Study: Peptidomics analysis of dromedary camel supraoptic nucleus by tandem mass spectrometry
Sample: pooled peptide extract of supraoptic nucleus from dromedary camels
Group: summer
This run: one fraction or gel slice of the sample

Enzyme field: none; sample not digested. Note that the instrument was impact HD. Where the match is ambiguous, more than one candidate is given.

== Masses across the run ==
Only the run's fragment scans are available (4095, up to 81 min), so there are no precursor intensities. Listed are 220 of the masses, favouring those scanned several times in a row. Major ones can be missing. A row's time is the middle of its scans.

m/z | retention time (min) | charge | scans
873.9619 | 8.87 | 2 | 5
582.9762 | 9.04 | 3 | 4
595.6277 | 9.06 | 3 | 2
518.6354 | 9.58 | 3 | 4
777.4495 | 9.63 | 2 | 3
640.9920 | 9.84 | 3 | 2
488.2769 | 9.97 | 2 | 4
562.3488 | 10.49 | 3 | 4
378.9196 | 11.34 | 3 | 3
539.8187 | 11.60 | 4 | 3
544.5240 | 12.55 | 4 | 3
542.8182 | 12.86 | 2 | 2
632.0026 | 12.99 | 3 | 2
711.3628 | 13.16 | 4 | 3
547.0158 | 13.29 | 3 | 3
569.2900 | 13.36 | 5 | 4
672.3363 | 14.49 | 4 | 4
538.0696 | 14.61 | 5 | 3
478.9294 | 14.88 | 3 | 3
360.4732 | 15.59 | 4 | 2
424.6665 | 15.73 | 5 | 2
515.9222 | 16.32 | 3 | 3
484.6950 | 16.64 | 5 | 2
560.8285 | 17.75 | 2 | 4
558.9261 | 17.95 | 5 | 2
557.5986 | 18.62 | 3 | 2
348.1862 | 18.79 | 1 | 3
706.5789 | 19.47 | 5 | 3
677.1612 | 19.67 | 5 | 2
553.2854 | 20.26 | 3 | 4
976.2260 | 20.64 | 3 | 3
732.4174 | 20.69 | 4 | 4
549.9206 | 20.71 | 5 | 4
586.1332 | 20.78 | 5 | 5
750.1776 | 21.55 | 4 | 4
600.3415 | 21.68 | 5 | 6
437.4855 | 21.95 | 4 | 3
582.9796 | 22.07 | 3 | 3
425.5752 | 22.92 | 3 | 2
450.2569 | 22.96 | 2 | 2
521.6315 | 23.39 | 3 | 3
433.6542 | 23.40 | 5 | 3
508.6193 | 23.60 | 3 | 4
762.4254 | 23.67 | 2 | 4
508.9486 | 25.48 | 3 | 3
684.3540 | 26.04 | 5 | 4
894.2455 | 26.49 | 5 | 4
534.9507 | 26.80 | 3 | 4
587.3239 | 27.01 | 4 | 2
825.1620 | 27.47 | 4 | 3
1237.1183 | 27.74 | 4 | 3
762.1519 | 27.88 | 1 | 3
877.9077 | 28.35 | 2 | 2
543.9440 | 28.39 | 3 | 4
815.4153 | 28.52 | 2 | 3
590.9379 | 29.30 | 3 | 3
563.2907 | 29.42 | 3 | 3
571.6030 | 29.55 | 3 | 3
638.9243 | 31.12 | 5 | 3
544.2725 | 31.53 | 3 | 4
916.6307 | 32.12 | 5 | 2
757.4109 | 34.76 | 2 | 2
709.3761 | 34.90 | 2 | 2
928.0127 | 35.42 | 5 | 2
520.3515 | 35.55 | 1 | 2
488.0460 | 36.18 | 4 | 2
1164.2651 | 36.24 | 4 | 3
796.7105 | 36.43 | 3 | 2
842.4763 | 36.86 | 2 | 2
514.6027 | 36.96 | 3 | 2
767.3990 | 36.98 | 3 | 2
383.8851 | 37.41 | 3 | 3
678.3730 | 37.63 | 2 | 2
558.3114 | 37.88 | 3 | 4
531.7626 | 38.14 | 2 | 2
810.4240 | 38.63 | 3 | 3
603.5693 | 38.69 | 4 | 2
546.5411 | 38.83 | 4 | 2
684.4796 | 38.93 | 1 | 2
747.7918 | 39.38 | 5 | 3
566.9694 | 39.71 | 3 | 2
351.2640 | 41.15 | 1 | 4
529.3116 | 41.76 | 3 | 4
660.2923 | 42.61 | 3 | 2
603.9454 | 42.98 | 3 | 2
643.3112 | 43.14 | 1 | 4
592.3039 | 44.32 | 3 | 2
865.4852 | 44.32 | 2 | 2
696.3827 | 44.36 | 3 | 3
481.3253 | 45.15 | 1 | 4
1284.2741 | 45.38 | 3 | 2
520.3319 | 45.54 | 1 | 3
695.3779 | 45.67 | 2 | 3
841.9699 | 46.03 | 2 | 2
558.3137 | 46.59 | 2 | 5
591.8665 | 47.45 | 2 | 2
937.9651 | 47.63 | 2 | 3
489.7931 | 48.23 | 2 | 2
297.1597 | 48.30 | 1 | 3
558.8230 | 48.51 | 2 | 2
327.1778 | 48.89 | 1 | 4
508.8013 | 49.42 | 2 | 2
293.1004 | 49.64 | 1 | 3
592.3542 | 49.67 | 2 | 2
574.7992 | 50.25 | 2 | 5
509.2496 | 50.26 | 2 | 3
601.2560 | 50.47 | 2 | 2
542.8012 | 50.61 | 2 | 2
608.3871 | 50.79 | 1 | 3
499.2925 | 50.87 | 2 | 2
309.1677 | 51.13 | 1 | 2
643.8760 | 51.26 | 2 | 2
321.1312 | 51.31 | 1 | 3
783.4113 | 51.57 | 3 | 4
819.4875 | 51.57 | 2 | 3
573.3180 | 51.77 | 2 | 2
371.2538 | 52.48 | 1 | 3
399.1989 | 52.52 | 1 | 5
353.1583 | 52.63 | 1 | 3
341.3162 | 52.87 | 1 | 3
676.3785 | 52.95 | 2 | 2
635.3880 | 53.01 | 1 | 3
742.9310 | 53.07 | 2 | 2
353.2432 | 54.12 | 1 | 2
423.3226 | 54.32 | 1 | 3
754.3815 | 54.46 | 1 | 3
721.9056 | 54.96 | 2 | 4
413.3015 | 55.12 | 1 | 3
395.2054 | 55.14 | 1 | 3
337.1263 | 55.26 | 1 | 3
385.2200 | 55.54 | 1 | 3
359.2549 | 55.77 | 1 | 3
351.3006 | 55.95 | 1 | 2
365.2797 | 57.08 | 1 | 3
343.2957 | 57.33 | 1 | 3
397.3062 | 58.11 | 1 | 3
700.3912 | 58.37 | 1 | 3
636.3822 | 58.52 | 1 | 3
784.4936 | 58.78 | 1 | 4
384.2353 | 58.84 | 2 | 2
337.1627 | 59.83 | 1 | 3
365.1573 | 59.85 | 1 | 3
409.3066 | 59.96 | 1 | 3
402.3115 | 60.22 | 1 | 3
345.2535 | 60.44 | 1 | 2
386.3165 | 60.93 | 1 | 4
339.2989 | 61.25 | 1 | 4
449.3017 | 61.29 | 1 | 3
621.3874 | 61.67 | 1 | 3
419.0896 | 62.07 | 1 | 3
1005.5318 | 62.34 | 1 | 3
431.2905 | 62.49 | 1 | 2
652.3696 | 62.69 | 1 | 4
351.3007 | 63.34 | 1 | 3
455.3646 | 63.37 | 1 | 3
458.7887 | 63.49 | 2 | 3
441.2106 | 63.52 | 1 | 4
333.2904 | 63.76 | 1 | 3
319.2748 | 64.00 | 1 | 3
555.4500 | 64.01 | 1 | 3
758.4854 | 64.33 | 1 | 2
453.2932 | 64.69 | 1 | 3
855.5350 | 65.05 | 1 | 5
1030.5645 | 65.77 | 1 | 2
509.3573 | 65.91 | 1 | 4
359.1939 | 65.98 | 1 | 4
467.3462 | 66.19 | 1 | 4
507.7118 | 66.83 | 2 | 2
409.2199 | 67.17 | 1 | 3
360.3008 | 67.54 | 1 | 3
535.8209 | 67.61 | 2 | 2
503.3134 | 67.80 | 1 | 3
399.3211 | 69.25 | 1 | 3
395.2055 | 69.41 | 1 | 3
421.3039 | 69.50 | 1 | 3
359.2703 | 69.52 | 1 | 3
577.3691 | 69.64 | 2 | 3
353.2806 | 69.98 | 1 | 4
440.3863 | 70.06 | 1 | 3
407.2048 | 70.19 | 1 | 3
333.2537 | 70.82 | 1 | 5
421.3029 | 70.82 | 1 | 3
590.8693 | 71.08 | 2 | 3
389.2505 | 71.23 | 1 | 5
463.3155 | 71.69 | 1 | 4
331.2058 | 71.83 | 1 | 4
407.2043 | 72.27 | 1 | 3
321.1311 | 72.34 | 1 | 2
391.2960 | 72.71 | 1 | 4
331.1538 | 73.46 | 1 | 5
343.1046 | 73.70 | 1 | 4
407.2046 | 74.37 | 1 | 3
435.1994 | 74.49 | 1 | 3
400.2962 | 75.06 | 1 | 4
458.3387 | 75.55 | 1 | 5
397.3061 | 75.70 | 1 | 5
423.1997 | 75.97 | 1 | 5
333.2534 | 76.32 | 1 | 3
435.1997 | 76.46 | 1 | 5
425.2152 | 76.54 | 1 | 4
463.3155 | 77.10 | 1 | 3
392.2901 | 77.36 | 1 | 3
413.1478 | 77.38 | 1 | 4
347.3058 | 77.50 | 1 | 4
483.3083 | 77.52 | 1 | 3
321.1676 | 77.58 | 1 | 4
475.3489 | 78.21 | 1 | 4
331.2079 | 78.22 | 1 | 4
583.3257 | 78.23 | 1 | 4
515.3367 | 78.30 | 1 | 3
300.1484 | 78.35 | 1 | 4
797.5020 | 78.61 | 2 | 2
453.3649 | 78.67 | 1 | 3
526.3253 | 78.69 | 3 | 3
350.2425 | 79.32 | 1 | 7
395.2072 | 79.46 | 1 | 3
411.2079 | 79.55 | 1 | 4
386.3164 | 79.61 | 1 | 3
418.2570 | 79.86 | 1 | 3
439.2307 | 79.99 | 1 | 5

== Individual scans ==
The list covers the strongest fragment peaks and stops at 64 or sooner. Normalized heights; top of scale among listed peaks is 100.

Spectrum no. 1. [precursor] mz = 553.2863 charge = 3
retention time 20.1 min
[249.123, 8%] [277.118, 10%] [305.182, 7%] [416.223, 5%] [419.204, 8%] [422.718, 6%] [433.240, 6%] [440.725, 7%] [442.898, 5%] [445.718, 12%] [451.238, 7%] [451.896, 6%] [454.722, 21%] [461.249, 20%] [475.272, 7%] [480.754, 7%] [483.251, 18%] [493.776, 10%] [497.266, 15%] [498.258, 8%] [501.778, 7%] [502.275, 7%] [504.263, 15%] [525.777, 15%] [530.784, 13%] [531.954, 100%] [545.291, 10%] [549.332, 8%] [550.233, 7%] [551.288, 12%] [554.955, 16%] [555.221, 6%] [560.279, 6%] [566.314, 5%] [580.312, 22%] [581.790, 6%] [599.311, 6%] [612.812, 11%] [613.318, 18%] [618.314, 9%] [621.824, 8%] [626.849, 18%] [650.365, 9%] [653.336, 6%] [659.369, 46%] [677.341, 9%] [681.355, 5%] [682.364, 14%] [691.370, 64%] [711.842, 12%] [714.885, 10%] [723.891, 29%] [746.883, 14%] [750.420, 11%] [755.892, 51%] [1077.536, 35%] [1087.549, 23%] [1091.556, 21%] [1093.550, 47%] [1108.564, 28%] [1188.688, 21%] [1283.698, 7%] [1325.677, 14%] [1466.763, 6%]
Assigned peaks: y3 +SAK = 305.182, y4 +Q = 433.240, y5 +F = 580.312, y7 +GI = 750.420, y9++ +KA = 475.272, y11++ +M(ox)R = 626.849, y12++ +E = 691.370, y12+++ = 461.249, y13++ +E = 755.892, y13+++ = 504.263, b2 +FE = 277.118, b6++ = 419.204, b7++ +A = 454.722, b10++ +GIF = 613.318, b11++ +Q = 677.341, y4-NH3 = 416.223, y11-CH4SO = 1188.688, y12-CH4SO++ = 659.369, y12-H2O++ = 682.364, y13-CH4SO++ = 723.891, y13-H2O++ = 746.883, b7-H2O++ = 445.718, b12-H2O++ = 711.842, a2 = 249.123, precursor-CH4SO+++ = 531.954
Candidate: FEEM(ox)RKAGIFQSAK
P(correct): 0.99

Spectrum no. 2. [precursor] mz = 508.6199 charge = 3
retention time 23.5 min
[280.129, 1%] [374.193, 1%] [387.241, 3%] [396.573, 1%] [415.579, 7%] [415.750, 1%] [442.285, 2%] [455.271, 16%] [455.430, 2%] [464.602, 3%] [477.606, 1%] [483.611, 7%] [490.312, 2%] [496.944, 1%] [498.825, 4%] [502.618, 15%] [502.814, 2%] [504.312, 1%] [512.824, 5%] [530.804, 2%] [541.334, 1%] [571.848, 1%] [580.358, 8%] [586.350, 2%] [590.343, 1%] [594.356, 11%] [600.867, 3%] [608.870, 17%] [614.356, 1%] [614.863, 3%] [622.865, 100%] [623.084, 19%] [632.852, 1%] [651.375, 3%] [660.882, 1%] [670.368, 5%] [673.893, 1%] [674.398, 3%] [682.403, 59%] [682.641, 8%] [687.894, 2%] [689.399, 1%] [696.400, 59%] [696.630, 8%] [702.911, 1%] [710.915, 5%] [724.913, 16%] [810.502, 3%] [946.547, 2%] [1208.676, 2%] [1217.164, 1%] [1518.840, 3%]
Assigned peaks: y3 +FGG = 280.129, y12++ = 670.368, b7 = 810.502, b9++ +TL = 512.824, b10++ +Y = 594.356, b11++ +G = 622.865, b12++ +F = 696.400, b13++ +G = 724.913, b5-NH3 = 580.358, b9-NH3++ = 504.312, b11-NH3++ = 614.356, b12-NH3++ = 687.894, precursor-H2O+++ = 502.618
Candidate: ALKRQGRTLYGFGG
P(correct): 0.99

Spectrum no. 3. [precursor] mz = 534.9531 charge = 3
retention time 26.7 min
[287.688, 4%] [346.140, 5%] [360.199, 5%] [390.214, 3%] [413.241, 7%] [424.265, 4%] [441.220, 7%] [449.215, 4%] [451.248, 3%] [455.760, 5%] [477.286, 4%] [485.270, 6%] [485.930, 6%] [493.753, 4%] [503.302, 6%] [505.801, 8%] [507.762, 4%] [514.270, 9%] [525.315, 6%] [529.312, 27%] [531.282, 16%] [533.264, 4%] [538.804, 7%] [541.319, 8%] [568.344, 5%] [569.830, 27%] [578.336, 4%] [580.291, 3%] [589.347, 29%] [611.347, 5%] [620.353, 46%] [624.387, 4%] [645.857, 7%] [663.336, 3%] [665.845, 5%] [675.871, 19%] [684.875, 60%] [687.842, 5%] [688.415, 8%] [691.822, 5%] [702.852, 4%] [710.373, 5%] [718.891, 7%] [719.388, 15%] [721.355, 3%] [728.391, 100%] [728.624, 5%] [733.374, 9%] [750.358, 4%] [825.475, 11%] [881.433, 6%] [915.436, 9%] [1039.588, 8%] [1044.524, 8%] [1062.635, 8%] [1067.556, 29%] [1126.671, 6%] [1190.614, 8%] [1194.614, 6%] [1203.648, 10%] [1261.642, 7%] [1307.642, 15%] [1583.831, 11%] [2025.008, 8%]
Assigned peaks: y5 = 589.347, y6 +V = 688.415, y7 +H = 825.475, y7++ = 413.241, y8++ +K = 477.286, y9++ +G = 505.801, y10++ +A = 541.319, y11++ +G = 569.830, y12++ +T = 620.353, y13++ +E = 684.875, y14++ +S = 728.391, y14+++ = 485.930, b9 = 915.436, b14++ = 719.388, y12-H2O++ = 611.347, y13-H2O++ = 675.871, b3-H2O = 346.140, b9-H2O++ = 449.215, int VPRA = 424.265
Candidate: FSETGAGKHVPRAVF
P(correct): 0.99

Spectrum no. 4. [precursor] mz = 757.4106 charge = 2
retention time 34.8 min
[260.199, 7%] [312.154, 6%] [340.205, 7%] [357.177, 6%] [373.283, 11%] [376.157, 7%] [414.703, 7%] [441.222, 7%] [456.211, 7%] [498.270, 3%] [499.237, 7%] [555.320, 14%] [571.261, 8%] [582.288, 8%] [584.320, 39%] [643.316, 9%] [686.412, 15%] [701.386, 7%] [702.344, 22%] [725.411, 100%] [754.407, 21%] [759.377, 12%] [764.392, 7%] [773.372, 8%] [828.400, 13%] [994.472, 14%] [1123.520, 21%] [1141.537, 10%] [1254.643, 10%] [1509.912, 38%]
Assigned peaks: y2 +KL = 260.199, y3 +L = 373.283, y6 +PSE = 686.412, b6 = 584.320, b8 +PM(ox) = 828.400, b8++ = 414.703, b11 +PSE = 1141.537, b11++ = 571.261, b12 +L = 1254.643, b10-H2O = 994.472, b11-H2O = 1123.520, precursor-CH4SO++ = 725.411, int PSELK = 555.320
Candidate: AGLRGEPM(ox)PSELKL
P(correct): 0.90

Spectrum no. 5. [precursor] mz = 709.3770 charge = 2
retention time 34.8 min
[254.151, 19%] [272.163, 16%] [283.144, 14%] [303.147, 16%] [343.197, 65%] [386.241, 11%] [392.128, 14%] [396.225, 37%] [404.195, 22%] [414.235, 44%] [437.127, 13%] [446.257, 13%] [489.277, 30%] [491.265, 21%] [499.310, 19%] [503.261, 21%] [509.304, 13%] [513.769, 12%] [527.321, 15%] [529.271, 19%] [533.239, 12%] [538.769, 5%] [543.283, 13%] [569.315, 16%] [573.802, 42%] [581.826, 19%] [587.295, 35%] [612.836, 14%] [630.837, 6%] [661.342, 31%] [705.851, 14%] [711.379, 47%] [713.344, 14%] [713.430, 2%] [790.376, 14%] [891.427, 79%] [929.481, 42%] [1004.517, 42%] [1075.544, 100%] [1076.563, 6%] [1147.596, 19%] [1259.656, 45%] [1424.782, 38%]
Assigned peaks: y2 +HF = 303.147, y3 +T = 404.195, y4 +E = 533.239, y5 +K = 661.342, y6 +E = 790.376, y7 +T = 891.427, y8 +I = 1004.517, y9 +A = 1075.544, y10++ +A = 573.802, y11 +I = 1259.656, b3 +GTI = 272.163, b4 +A = 343.197, b5 +A = 414.235, b6 +I = 527.321, y9-H2O++ = 529.271, b3-H2O = 254.151, b5-H2O = 396.225, b6-H2O = 509.304, a5 = 386.241, y9 isotope = 1076.563
Candidate: GTIAAITEKETHF
P(correct): 0.99

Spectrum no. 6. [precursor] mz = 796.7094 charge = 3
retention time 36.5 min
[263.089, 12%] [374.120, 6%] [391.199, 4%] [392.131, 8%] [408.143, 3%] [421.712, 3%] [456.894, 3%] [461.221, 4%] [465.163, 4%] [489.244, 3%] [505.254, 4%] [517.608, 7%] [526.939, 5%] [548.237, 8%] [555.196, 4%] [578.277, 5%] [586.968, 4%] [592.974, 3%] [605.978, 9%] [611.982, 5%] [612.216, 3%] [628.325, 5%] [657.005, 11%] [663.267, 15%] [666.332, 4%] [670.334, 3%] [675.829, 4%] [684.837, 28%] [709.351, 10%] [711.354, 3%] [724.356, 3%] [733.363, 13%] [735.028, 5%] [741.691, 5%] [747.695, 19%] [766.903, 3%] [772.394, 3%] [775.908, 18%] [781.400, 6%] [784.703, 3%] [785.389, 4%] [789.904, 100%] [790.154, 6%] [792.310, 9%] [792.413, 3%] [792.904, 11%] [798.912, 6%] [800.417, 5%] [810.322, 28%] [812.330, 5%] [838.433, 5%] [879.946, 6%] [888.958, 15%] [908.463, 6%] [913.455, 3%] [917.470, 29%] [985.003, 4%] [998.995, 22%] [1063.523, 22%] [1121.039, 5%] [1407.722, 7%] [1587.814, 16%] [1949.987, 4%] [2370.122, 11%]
Assigned peaks: y2 +DE = 263.089, y3 +E = 392.131, y4 +Y = 555.196, y5 +G = 612.216, y7 +PT = 810.322, b6 = 670.334, b8++ +HN = 461.221, b10++ +PH = 578.277, b12++ +VN = 684.837, b13++ +P = 733.363, b14++ +L = 789.904, b15++ +P = 838.433, b16++ +T = 888.958, b17++ +G = 917.470, b18++ +Y = 998.995, b19++ +E = 1063.523, b20++ +D = 1121.039, y3-H2O = 374.120, y7-H2O = 792.310, b5-H2O = 505.254, b12-H2O++ = 675.829, b13-H2O++ = 724.356, b14-NH3++ = 781.400, b16-H2O++ = 879.946, b17-H2O++ = 908.463, int YED = 408.143, int GYED = 465.163, int PTGYE = 548.237, int PTGYED = 663.267
Candidate: GNHTLFHNPHVNPLPTGYEDE
P(correct): 0.99

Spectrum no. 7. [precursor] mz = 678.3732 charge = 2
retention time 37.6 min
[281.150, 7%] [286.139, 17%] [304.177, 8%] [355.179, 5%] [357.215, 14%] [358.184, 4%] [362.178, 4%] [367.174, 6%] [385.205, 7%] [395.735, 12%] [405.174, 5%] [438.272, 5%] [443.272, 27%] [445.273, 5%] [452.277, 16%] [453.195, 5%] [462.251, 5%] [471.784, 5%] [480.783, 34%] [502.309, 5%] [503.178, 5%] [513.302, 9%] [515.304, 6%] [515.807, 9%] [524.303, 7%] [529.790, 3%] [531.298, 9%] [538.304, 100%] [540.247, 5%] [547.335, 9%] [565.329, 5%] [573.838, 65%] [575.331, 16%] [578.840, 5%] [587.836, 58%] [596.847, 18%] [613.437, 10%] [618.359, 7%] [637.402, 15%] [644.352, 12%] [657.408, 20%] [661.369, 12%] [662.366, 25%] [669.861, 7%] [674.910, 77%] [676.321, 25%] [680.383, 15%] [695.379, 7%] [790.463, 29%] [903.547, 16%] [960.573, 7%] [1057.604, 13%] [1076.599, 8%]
Assigned peaks: y2 +VY = 281.150, y4 +GD = 453.195, b2 +FR = 304.177, b4 +AS = 462.251, b5 +L = 575.331, b6 +S = 662.366, b7 +K = 790.463, b7++ = 395.735, b8 +L = 903.547, b8++ = 452.277, b9 +G = 960.573, b9++ = 480.783, b10++ +D = 538.304, b11++ +V = 587.836, b3-H2O = 357.215, b3-NH3 = 358.184, b6-H2O = 644.352, b8-H2O++ = 443.272, b9-H2O++ = 471.784, b10-H2O = 1057.604, b10-NH3++ = 529.790, b11-H2O++ = 578.840, a5 = 547.335, precursor-NH3++ = 669.861, int LGD = 286.139, int LGDV = 385.205
Candidate: FRASLSKLGDVY
P(correct): 0.99

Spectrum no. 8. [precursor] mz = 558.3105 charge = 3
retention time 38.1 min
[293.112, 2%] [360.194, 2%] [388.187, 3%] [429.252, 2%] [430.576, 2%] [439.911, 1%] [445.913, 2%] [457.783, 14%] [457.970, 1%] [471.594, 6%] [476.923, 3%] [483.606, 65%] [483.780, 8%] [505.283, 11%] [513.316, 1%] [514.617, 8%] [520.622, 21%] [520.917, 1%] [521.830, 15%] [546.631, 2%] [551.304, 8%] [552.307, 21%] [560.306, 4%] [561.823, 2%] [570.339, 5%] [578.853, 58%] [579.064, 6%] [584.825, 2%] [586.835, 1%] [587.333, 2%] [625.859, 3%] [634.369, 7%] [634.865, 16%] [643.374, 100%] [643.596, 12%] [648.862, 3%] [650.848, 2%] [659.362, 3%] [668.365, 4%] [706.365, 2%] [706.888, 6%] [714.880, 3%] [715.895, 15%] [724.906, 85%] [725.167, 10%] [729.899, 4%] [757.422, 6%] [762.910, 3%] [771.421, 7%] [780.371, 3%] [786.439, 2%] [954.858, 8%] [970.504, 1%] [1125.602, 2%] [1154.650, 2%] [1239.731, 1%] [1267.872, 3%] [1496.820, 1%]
Assigned peaks: y7++ = 457.783, y8++ +K = 521.830, y9++ +N = 578.853, y10++ +E = 643.374, y10+++ = 429.252, y11++ +Y = 724.906, y11+++ = 483.606, b3 +(pyro)-QLY = 388.187, b11++ = 714.880, b12++ +I = 771.421, y8-NH3++ = 513.316, y9-NH3++ = 570.339, y10-H2O++ = 634.369, y10-NH3++ = 634.865, y11-H2O++ = 715.895, b11-NH3++ = 706.365, b12-NH3++ = 762.910, a3 = 360.194, precursor-H2O+++ = 552.307, int YE = 293.112
Candidate: (pyro)-QLYENKPRRPYIL
P(correct): 0.99

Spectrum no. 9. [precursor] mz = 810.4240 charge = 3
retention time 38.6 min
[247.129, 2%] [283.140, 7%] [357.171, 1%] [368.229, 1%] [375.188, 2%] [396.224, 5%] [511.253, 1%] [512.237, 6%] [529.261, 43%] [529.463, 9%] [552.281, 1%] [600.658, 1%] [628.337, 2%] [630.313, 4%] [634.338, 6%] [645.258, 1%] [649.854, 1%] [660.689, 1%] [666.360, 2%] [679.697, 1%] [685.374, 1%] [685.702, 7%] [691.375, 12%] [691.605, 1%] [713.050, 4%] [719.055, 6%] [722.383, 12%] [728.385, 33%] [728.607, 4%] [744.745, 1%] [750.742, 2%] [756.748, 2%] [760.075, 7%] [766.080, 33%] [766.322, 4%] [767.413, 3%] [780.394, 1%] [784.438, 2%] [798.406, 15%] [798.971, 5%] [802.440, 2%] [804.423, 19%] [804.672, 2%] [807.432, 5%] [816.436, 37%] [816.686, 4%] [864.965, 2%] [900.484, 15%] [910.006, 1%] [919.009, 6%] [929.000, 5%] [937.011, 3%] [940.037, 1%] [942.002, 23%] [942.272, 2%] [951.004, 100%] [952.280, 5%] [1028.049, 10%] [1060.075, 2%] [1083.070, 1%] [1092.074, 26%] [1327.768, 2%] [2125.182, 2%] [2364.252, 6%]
Assigned peaks: y2 +LD = 247.129, y3 +Q = 375.188, y5 +PG = 529.261, y6 +T = 630.313, y8 +PA = 798.406, y19 = 2125.182, b5 = 645.258, b10++ = 649.854, b13++ +FSV = 816.436, b14++ +P = 864.965, b15++ +A = 900.484, b16++ +T = 951.004, b18++ +PG = 1028.049, b19++ +Q = 1092.074, y5-H2O = 511.253, y8-H2O = 780.394, b13-H2O++ = 807.432, b16-H2O++ = 942.002, b19-H2O++ = 1083.070, precursor-H2O+++ = 804.423, int PGQ = 283.140, int PGQL = 396.224, int PATPGQ = 552.281
Candidate: (ac)-M(ox)DPKDRKKIQFSVPATPGQLD
P(correct): 0.85

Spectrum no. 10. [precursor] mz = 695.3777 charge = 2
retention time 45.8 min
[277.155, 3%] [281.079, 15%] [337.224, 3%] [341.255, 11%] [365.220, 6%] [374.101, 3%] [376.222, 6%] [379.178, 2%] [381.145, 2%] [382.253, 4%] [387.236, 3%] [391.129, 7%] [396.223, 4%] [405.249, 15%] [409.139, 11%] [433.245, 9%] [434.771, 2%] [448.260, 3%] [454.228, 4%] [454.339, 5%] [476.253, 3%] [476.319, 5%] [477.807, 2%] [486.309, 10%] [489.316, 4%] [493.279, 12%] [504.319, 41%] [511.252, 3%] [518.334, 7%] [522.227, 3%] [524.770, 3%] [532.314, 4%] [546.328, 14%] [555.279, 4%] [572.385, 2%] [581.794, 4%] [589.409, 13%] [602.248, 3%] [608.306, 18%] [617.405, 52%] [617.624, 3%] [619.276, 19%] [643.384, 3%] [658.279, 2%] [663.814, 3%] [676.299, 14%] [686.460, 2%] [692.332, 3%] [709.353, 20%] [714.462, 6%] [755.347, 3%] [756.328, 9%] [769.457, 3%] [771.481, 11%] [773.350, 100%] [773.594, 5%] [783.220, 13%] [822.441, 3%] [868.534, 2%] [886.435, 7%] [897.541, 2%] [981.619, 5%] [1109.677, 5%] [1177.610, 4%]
Assigned peaks: y2 +DM(ox) = 281.079, y3 +Q = 409.139, y4 +L = 522.227, y5 +P = 619.276, y6 +G = 676.299, y7 +P = 773.350, y8 +L = 886.435, y10 +KY = 1177.610, b3 +VIK = 341.255, b4 +Y = 504.319, b5 +L = 617.405, b6 +P = 714.462, b7 +G = 771.481, b8 +P = 868.534, b8++ = 434.771, b9 +L = 981.619, b10 +Q = 1109.677, y3-H2O = 391.129, y5-CH4SO = 555.279, y5-NH3 = 602.248, y6-H2O = 658.279, y7-CH4SO = 709.353, y7-H2O = 755.347, y7-NH3 = 756.328, y8-CH4SO = 822.441, b4-H2O = 486.309, b10-H2O++ = 546.328, a4 = 476.319, a5 = 589.409, a6 = 686.460, int YL = 277.155, int LPGP = 365.220, int GPLQ = 396.223, int IKY = 405.249, int PLQD = 454.228, int PGPLQ = 493.279, int IKYL = 518.334, int PGPLQD = 608.306
Candidate: VIKYLPGPLQDM(ox)
P(correct): 0.50
Could also be: VLKYLPGPLQDM(ox) [0.50]

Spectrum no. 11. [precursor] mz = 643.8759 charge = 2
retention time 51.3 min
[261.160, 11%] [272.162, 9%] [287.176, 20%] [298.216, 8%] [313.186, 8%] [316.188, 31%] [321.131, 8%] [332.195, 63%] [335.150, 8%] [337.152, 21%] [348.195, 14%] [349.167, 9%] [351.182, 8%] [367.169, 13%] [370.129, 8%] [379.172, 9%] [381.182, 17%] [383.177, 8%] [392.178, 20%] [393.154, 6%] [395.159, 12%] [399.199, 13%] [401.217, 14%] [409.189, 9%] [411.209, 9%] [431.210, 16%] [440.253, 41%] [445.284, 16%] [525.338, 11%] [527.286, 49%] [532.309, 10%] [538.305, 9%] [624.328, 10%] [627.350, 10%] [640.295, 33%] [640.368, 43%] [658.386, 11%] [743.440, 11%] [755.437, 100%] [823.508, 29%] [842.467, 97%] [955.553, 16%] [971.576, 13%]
Assigned peaks: y3 +PSL = 316.188, y4 +D = 431.210, y6 +KV = 658.386, y7 +P = 755.437, y8 +S = 842.467, y9 +L = 955.553, b3 +IAF = 332.195, b4 +L = 445.284, b5 +S = 532.309, b9 = 971.576, y6-H2O = 640.368, int FL = 261.160, int SPK = 313.186, int FLS = 348.195, int PKVD = 440.253
Candidate: IAFLSPKVDPSL
P(correct): 0.99

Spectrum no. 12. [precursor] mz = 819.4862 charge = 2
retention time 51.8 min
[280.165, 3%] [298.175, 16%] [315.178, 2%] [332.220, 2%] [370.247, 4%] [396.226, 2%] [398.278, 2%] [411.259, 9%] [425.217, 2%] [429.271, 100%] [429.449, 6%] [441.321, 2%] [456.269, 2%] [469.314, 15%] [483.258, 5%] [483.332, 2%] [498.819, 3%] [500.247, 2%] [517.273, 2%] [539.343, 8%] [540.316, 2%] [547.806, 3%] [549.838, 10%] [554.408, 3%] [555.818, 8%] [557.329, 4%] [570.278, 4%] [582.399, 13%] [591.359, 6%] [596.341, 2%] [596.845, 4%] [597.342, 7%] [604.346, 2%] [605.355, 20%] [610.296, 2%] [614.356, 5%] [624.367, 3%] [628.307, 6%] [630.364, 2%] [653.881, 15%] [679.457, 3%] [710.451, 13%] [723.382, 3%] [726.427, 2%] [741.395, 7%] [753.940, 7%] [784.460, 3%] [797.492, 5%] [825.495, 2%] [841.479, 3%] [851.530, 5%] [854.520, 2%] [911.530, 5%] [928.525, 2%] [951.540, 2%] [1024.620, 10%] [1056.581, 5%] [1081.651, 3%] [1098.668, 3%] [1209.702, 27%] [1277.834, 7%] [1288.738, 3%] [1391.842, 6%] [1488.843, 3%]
Assigned peaks: y3 +LSL = 332.220, y4 +P = 429.271, y5 +Q = 557.329, y6 +G = 614.356, y8 +GI = 784.460, y9 +G = 841.479, y10 +S = 928.525, y12 +GA = 1056.581, b4 = 370.247, b5 +V = 469.314, b6 +L = 582.399, b8 +GA = 710.451, b9 +S = 797.492, b10 +G = 854.520, b11 +G = 911.530, b11++ = 456.269, b12 +I = 1024.620, b13 +G = 1081.651, b14 +Q = 1209.702, b14++ = 605.355, b15++ +P = 653.881, b17++ +LS = 753.940, y4-H2O = 411.259, y5-NH3 = 540.316, y6-H2O = 596.341, b14-NH3++ = 596.845, b15-H2O = 1288.738, b17-H2O = 1488.843, a5 = 441.321, a6 = 554.408, int PLS-H2O = 280.165, int PLS = 298.175, int IGQP = 396.226, int KVAV = 398.278
Candidate: AKVAVLGASGGIGQPLSL
P(correct): 0.99

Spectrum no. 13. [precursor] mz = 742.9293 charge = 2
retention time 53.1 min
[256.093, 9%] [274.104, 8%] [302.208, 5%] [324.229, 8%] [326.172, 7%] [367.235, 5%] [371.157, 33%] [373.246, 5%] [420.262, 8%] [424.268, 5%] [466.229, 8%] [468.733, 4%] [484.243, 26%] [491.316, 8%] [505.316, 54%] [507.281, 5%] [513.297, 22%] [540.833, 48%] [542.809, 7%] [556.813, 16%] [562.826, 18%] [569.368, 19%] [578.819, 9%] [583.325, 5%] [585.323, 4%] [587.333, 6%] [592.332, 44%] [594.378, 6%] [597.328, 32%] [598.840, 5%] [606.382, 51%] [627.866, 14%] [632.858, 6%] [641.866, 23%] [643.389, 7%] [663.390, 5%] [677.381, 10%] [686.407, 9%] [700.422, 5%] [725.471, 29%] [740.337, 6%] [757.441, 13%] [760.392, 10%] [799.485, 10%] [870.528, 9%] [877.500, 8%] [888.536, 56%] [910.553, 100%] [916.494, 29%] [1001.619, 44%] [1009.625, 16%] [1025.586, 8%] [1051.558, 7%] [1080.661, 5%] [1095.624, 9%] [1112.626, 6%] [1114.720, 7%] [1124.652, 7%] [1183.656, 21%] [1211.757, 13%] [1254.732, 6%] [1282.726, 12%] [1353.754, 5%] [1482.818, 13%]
Assigned peaks: y3 +VAL = 302.208, y4 +A = 373.246, y6 +PV = 569.368, y7 +R = 725.471, y8 +Y = 888.536, y9 +L = 1001.619, y11 +PI = 1211.757, y11++ = 606.382, b3 +ASD = 274.104, b4 +P = 371.157, b5 +I = 484.243, b6 +L = 597.328, b7 +Y = 760.392, b8 +R = 916.494, b9++ +P = 507.281, b10 +V = 1112.626, b10++ = 556.813, b11 +A = 1183.656, b11++ = 592.332, b12 +V = 1282.726, b12++ = 641.866, b13 +A = 1353.754, b13++ = 677.381, b3-H2O = 256.093, b5-H2O = 466.229, b11-H2O++ = 583.325, b12-H2O++ = 632.858, a12 = 1254.732, int PIL = 324.229, int DPI = 326.172, int PVAV = 367.235, int RPVA = 424.268, int PILYR = 643.389
Candidate: ASDPILYRPVAVAL
P(correct): 0.99

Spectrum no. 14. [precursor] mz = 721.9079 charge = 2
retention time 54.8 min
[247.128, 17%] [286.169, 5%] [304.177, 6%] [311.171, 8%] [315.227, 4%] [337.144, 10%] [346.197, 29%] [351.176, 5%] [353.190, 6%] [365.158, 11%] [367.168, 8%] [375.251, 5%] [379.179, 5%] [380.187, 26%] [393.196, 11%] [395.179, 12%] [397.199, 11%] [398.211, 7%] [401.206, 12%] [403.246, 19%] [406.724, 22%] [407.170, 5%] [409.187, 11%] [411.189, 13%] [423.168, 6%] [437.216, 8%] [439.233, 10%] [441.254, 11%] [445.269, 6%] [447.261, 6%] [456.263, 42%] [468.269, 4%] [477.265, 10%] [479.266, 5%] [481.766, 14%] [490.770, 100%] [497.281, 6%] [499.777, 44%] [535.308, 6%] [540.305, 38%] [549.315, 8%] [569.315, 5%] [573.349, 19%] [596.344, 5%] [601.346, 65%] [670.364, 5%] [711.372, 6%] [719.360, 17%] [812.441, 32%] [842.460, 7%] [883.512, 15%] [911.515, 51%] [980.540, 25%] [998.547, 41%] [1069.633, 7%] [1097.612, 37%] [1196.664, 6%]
Assigned peaks: y2 +DL = 247.128, y3 +V = 346.197, y4 +V = 445.269, y8 = 842.460, b2 +FR = 304.177, b3 +V = 403.246, b5 +PT = 601.346, b7 +PN = 812.441, b7++ = 406.724, b8 +V = 911.515, b8++ = 456.263, b9 +S = 998.547, b9++ = 499.777, b10 +V = 1097.612, b10++ = 549.315, b11 +V = 1196.664, b2-H2O = 286.169, b7-NH3++ = 398.211, b8-H2O++ = 447.261, b9-H2O = 980.540, b9-H2O++ = 490.770, b10-H2O++ = 540.305, a3 = 375.251, a5 = 573.349, a8 = 883.512, int PNV = 311.171, int SVVD = 401.206, int PNVSVV = 596.344
Candidate: FRVPTPNVSVVDL
P(correct): 0.99

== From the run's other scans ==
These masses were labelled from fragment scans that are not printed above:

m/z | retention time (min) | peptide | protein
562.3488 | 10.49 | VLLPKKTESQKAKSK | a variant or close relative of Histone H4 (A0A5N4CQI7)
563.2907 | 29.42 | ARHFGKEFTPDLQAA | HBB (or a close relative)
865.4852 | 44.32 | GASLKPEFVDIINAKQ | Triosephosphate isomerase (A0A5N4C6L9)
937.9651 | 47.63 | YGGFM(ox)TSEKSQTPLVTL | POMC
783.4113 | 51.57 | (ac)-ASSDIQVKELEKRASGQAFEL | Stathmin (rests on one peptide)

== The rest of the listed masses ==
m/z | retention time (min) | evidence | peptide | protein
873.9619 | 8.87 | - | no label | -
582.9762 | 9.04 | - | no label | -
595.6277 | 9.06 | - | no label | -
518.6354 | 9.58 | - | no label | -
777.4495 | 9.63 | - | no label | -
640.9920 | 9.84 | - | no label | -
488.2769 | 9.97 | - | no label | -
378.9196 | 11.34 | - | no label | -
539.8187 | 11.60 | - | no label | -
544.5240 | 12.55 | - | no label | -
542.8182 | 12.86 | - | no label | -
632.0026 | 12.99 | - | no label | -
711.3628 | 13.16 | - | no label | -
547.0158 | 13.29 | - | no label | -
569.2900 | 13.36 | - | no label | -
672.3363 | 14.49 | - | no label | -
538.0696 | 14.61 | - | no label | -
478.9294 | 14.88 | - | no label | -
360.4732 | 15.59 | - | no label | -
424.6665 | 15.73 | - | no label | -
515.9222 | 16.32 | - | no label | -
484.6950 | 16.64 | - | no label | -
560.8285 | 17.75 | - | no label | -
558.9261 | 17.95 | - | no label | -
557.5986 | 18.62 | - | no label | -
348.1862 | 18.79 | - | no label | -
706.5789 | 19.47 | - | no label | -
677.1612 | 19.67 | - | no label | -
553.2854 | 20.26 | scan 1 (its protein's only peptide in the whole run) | FEEM(ox)RKAGIFQSAK | Annexin A4 (rests on one peptide)
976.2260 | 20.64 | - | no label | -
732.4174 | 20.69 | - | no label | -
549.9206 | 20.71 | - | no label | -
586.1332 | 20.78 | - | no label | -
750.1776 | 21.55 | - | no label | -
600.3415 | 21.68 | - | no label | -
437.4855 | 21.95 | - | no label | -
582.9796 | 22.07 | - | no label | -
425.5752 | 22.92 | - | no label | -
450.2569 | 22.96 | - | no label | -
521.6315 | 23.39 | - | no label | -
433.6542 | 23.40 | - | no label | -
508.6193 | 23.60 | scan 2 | ALKRQGRTLYGFGG | Histone H4 (A0A5N4CT25)
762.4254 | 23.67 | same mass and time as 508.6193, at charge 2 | ALKRQGRTLYGFGG | Histone H4 (A0A5N4CT25)
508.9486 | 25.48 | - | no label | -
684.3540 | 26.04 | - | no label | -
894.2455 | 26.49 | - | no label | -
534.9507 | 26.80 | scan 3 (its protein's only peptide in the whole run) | FSETGAGKHVPRAVF | Tubulin alpha chain (A0A5N4C9S6) (rests on one peptide)
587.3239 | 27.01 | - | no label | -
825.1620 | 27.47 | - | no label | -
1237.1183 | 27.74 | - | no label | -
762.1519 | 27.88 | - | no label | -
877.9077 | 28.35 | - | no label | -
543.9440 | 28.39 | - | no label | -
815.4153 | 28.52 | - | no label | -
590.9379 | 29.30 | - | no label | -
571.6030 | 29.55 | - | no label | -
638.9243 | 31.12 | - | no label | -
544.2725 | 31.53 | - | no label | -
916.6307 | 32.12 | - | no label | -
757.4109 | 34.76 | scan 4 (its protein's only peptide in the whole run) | AGLRGEPM(ox)PSELKL | Glyoxylate reductase/hydroxypyruvate reductase (A0A5N4EAT7) (rests on one peptide)
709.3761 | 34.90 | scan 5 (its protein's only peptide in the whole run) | GTIAAITEKETHF | Sodium-and chloride-dependent GABA transporter 3 (A0A5N4D029) (rests on one peptide)
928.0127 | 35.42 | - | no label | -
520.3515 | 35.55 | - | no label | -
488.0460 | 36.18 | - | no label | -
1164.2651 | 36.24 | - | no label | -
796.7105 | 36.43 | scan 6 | GNHTLFHNPHVNPLPTGYEDE | Cytochrome c oxidase subunit (A0A5N4C8C2)
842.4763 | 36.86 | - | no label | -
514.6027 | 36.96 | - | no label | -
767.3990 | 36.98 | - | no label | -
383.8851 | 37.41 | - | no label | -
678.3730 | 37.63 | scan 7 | FRASLSKLGDVY | Phosphoglycerate kinase (A0A5N4C286)
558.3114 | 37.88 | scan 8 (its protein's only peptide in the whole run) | (pyro)-QLYENKPRRPYIL | Neurotensin/neuromedin N (A0A5N4DF24) (rests on one peptide)
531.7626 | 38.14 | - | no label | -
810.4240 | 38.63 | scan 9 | (ac)-M(ox)DPKDRKKIQFSVPATPGQLD | Protein phosphatase 1 regulatory subunit 1B (A0A5N4D5W2)
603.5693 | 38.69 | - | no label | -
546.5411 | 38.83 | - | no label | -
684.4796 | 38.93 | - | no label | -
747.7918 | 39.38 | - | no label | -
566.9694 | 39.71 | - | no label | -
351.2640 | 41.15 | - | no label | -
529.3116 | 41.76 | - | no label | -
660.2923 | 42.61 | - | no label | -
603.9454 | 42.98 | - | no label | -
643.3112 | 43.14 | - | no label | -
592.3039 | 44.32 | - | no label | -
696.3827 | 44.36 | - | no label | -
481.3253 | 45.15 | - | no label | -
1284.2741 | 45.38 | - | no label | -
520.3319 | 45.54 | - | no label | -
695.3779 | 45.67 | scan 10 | VIKYLPGPLQDM(ox) (I or L uncertain) | Complexin-1 (A0A5N4EI57)
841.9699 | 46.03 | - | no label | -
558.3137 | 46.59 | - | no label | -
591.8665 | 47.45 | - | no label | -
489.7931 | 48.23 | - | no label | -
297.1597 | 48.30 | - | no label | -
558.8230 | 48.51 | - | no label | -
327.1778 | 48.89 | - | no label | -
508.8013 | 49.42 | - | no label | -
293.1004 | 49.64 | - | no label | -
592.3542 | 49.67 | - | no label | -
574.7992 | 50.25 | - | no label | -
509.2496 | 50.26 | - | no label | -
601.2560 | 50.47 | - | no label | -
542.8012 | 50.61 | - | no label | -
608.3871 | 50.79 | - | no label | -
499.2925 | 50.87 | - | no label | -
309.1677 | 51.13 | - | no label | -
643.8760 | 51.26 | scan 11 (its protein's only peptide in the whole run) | IAFLSPKVDPSL | Protein RER1 (A0A5N4DA89) (rests on one peptide)
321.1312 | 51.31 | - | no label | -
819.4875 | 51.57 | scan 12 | AKVAVLGASGGIGQPLSL | Malate dehydrogenase (A0A5N4CXG3)
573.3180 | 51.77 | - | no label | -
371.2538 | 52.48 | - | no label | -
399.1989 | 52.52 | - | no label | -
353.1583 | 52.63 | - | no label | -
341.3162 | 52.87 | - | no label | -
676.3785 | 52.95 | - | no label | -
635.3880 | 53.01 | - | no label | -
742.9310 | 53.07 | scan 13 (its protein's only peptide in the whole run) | ASDPILYRPVAVAL | Pyruvate kinase (A0A5N4CF40) (rests on one peptide)
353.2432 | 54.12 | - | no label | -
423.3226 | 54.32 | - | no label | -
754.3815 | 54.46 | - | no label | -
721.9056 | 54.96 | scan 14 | FRVPTPNVSVVDL | Glyceraldehyde-3-phosphate dehydrogenase (A0A5N4C6U9)
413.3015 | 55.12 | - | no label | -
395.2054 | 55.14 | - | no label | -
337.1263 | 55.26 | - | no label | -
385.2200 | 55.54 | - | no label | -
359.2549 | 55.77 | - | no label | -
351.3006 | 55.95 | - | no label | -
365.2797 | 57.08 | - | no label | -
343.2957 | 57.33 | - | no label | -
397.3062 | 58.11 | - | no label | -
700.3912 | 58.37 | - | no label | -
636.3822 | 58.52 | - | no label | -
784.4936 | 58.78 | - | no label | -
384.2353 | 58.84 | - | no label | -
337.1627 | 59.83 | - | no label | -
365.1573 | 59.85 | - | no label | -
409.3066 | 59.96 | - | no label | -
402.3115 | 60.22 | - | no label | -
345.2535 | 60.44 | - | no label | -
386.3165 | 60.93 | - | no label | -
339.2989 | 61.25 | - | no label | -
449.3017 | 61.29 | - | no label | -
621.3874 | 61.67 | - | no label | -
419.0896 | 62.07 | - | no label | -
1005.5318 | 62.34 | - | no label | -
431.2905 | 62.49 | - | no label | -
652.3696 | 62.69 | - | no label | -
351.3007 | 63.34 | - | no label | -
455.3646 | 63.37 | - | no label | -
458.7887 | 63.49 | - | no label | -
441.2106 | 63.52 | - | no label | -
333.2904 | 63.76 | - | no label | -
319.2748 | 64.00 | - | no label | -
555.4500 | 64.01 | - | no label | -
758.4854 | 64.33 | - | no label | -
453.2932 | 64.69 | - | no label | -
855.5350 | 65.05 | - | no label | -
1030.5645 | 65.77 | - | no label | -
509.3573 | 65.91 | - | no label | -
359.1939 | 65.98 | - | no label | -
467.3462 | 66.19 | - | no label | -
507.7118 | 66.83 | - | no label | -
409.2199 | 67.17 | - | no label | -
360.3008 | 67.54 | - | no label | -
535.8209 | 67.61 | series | likely an ethoxylated polymer, in a series with steps of C2H4O | -
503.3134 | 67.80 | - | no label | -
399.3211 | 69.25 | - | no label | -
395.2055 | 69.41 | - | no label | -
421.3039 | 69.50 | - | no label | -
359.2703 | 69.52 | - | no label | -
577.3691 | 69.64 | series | likely an ethoxylated polymer, in a series with steps of C2H4O | -
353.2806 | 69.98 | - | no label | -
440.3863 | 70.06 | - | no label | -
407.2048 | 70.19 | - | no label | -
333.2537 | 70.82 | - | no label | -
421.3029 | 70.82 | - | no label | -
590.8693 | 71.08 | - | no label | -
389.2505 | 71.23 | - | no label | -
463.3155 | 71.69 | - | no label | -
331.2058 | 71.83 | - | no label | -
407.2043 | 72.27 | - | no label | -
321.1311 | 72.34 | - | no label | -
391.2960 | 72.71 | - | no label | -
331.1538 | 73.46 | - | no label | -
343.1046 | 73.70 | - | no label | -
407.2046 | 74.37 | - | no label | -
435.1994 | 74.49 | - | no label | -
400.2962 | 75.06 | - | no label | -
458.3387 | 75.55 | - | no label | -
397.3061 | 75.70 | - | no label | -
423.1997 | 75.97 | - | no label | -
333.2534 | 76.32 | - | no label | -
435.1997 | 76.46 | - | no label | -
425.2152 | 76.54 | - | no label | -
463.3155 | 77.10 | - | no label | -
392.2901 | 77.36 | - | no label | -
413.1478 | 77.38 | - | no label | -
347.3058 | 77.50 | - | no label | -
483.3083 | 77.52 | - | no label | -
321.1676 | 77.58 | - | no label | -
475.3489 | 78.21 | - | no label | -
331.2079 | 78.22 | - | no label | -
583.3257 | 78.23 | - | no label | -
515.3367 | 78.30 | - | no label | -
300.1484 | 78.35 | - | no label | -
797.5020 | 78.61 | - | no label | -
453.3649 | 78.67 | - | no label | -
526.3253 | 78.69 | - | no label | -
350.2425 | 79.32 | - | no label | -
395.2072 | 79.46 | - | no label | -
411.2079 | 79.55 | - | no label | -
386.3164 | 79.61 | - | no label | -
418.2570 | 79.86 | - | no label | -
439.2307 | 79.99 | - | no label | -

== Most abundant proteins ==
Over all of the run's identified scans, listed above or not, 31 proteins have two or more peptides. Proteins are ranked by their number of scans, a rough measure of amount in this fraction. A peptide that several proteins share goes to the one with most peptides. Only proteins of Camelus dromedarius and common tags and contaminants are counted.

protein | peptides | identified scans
Hemoglobin subunit alpha (HBA, P63106) | 8 | 22
Histone H4 (Cadr_000022263, A0A5N4CQI7) | 5 | 16
Triosephosphate isomerase (Cadr_000029358, A0A5N4C6L9) | 6 | 15
Creatine kinase B-type (Cadr_000006514, A0A5N4E2R9) | 5 | 15
Histone H4 (Cadr_000022244, A0A5N4CT25) | 7 | 12
Hemoglobin subunit beta (HBB, P68231) | 5 | 11
Protein phosphatase 1 regulatory subunit 1B (Cadr_000019170, A0A5N4D5W2) | 3 | 9
Beta-endorphin (POMC, P01203) | 2 | 9
Complexin-1 (Cadr_000002409, A0A5N4EI57) | 4 | 8
Succinate-semialdehyde dehydrogenase (Cadr_000022331, A0A5N4CRV5) | 3 | 8
Apolipoprotein C-II (APOC2, P0DOC1) | 4 | 7
phosphopyruvate hydratase (Cadr_000029355, A0A5N4C6G2) | 4 | 7
Phosphoglycerate mutase (Cadr_000009383, A0A5N4DKB4) | 3 | 7
ceramidase (Cadr_000026560, A0A5N4CFI8) | 3 | 7
Acyl-CoA-binding protein (Cadr_000006694, A0A5N4E7I5) | 3 | 7
Parkinson disease protein 7 homolog (Cadr_000013169, A0A5N4DDL3) | 3 | 6
Cytochrome c oxidase subunit (Cadr_000028045, A0A5N4C8C2) | 2 | 6
Phosphoglycerate kinase (Cadr_000003108, A0A5N4C286) | 3 | 5
Glyceraldehyde-3-phosphate dehydrogenase (Cadr_000029373, A0A5N4C6U9) | 2 | 5
Cofilin-1 (Cofilin-1, A0A5N4BXP5) | 2 | 5
Dystroglycan 1 (Cadr_000020343, A0A5N4CYC1) | 2 | 4
Glial fibrillary acidic protein (Cadr_000019499, A0A5N4D3W8) | 2 | 4
Malate dehydrogenase (Cadr_000023726, A0A5N4CXG3) | 2 | 4
Thy-1 membrane glycoprotein (Cadr_000028874, A0A5N4C7D9) | 2 | 4
Microtubule-associated protein 1B (Cadr_000004268, A0A5N4EDJ0) | 2 | 3
Elongation factor 1-alpha (Cadr_000030707, A0A5N4BZH2) | 2 | 3
Histone H3 (Histone H3, A0A5N4CP29) | 2 | 3
Rho GDP-dissociation inhibitor 1 (Cadr_000019958, A0A5N4D3K6) | 2 | 3
Albumin (Cadr_000001877, A0A5N4EFP0) | 2 | 2
Myelin-oligodendrocyte glycoprotein (Cadr_000022171, A0A5N4CT17) | 2 | 2
Claudin-11 (Claudin-11, A0A5N4EK57) | 2 | 2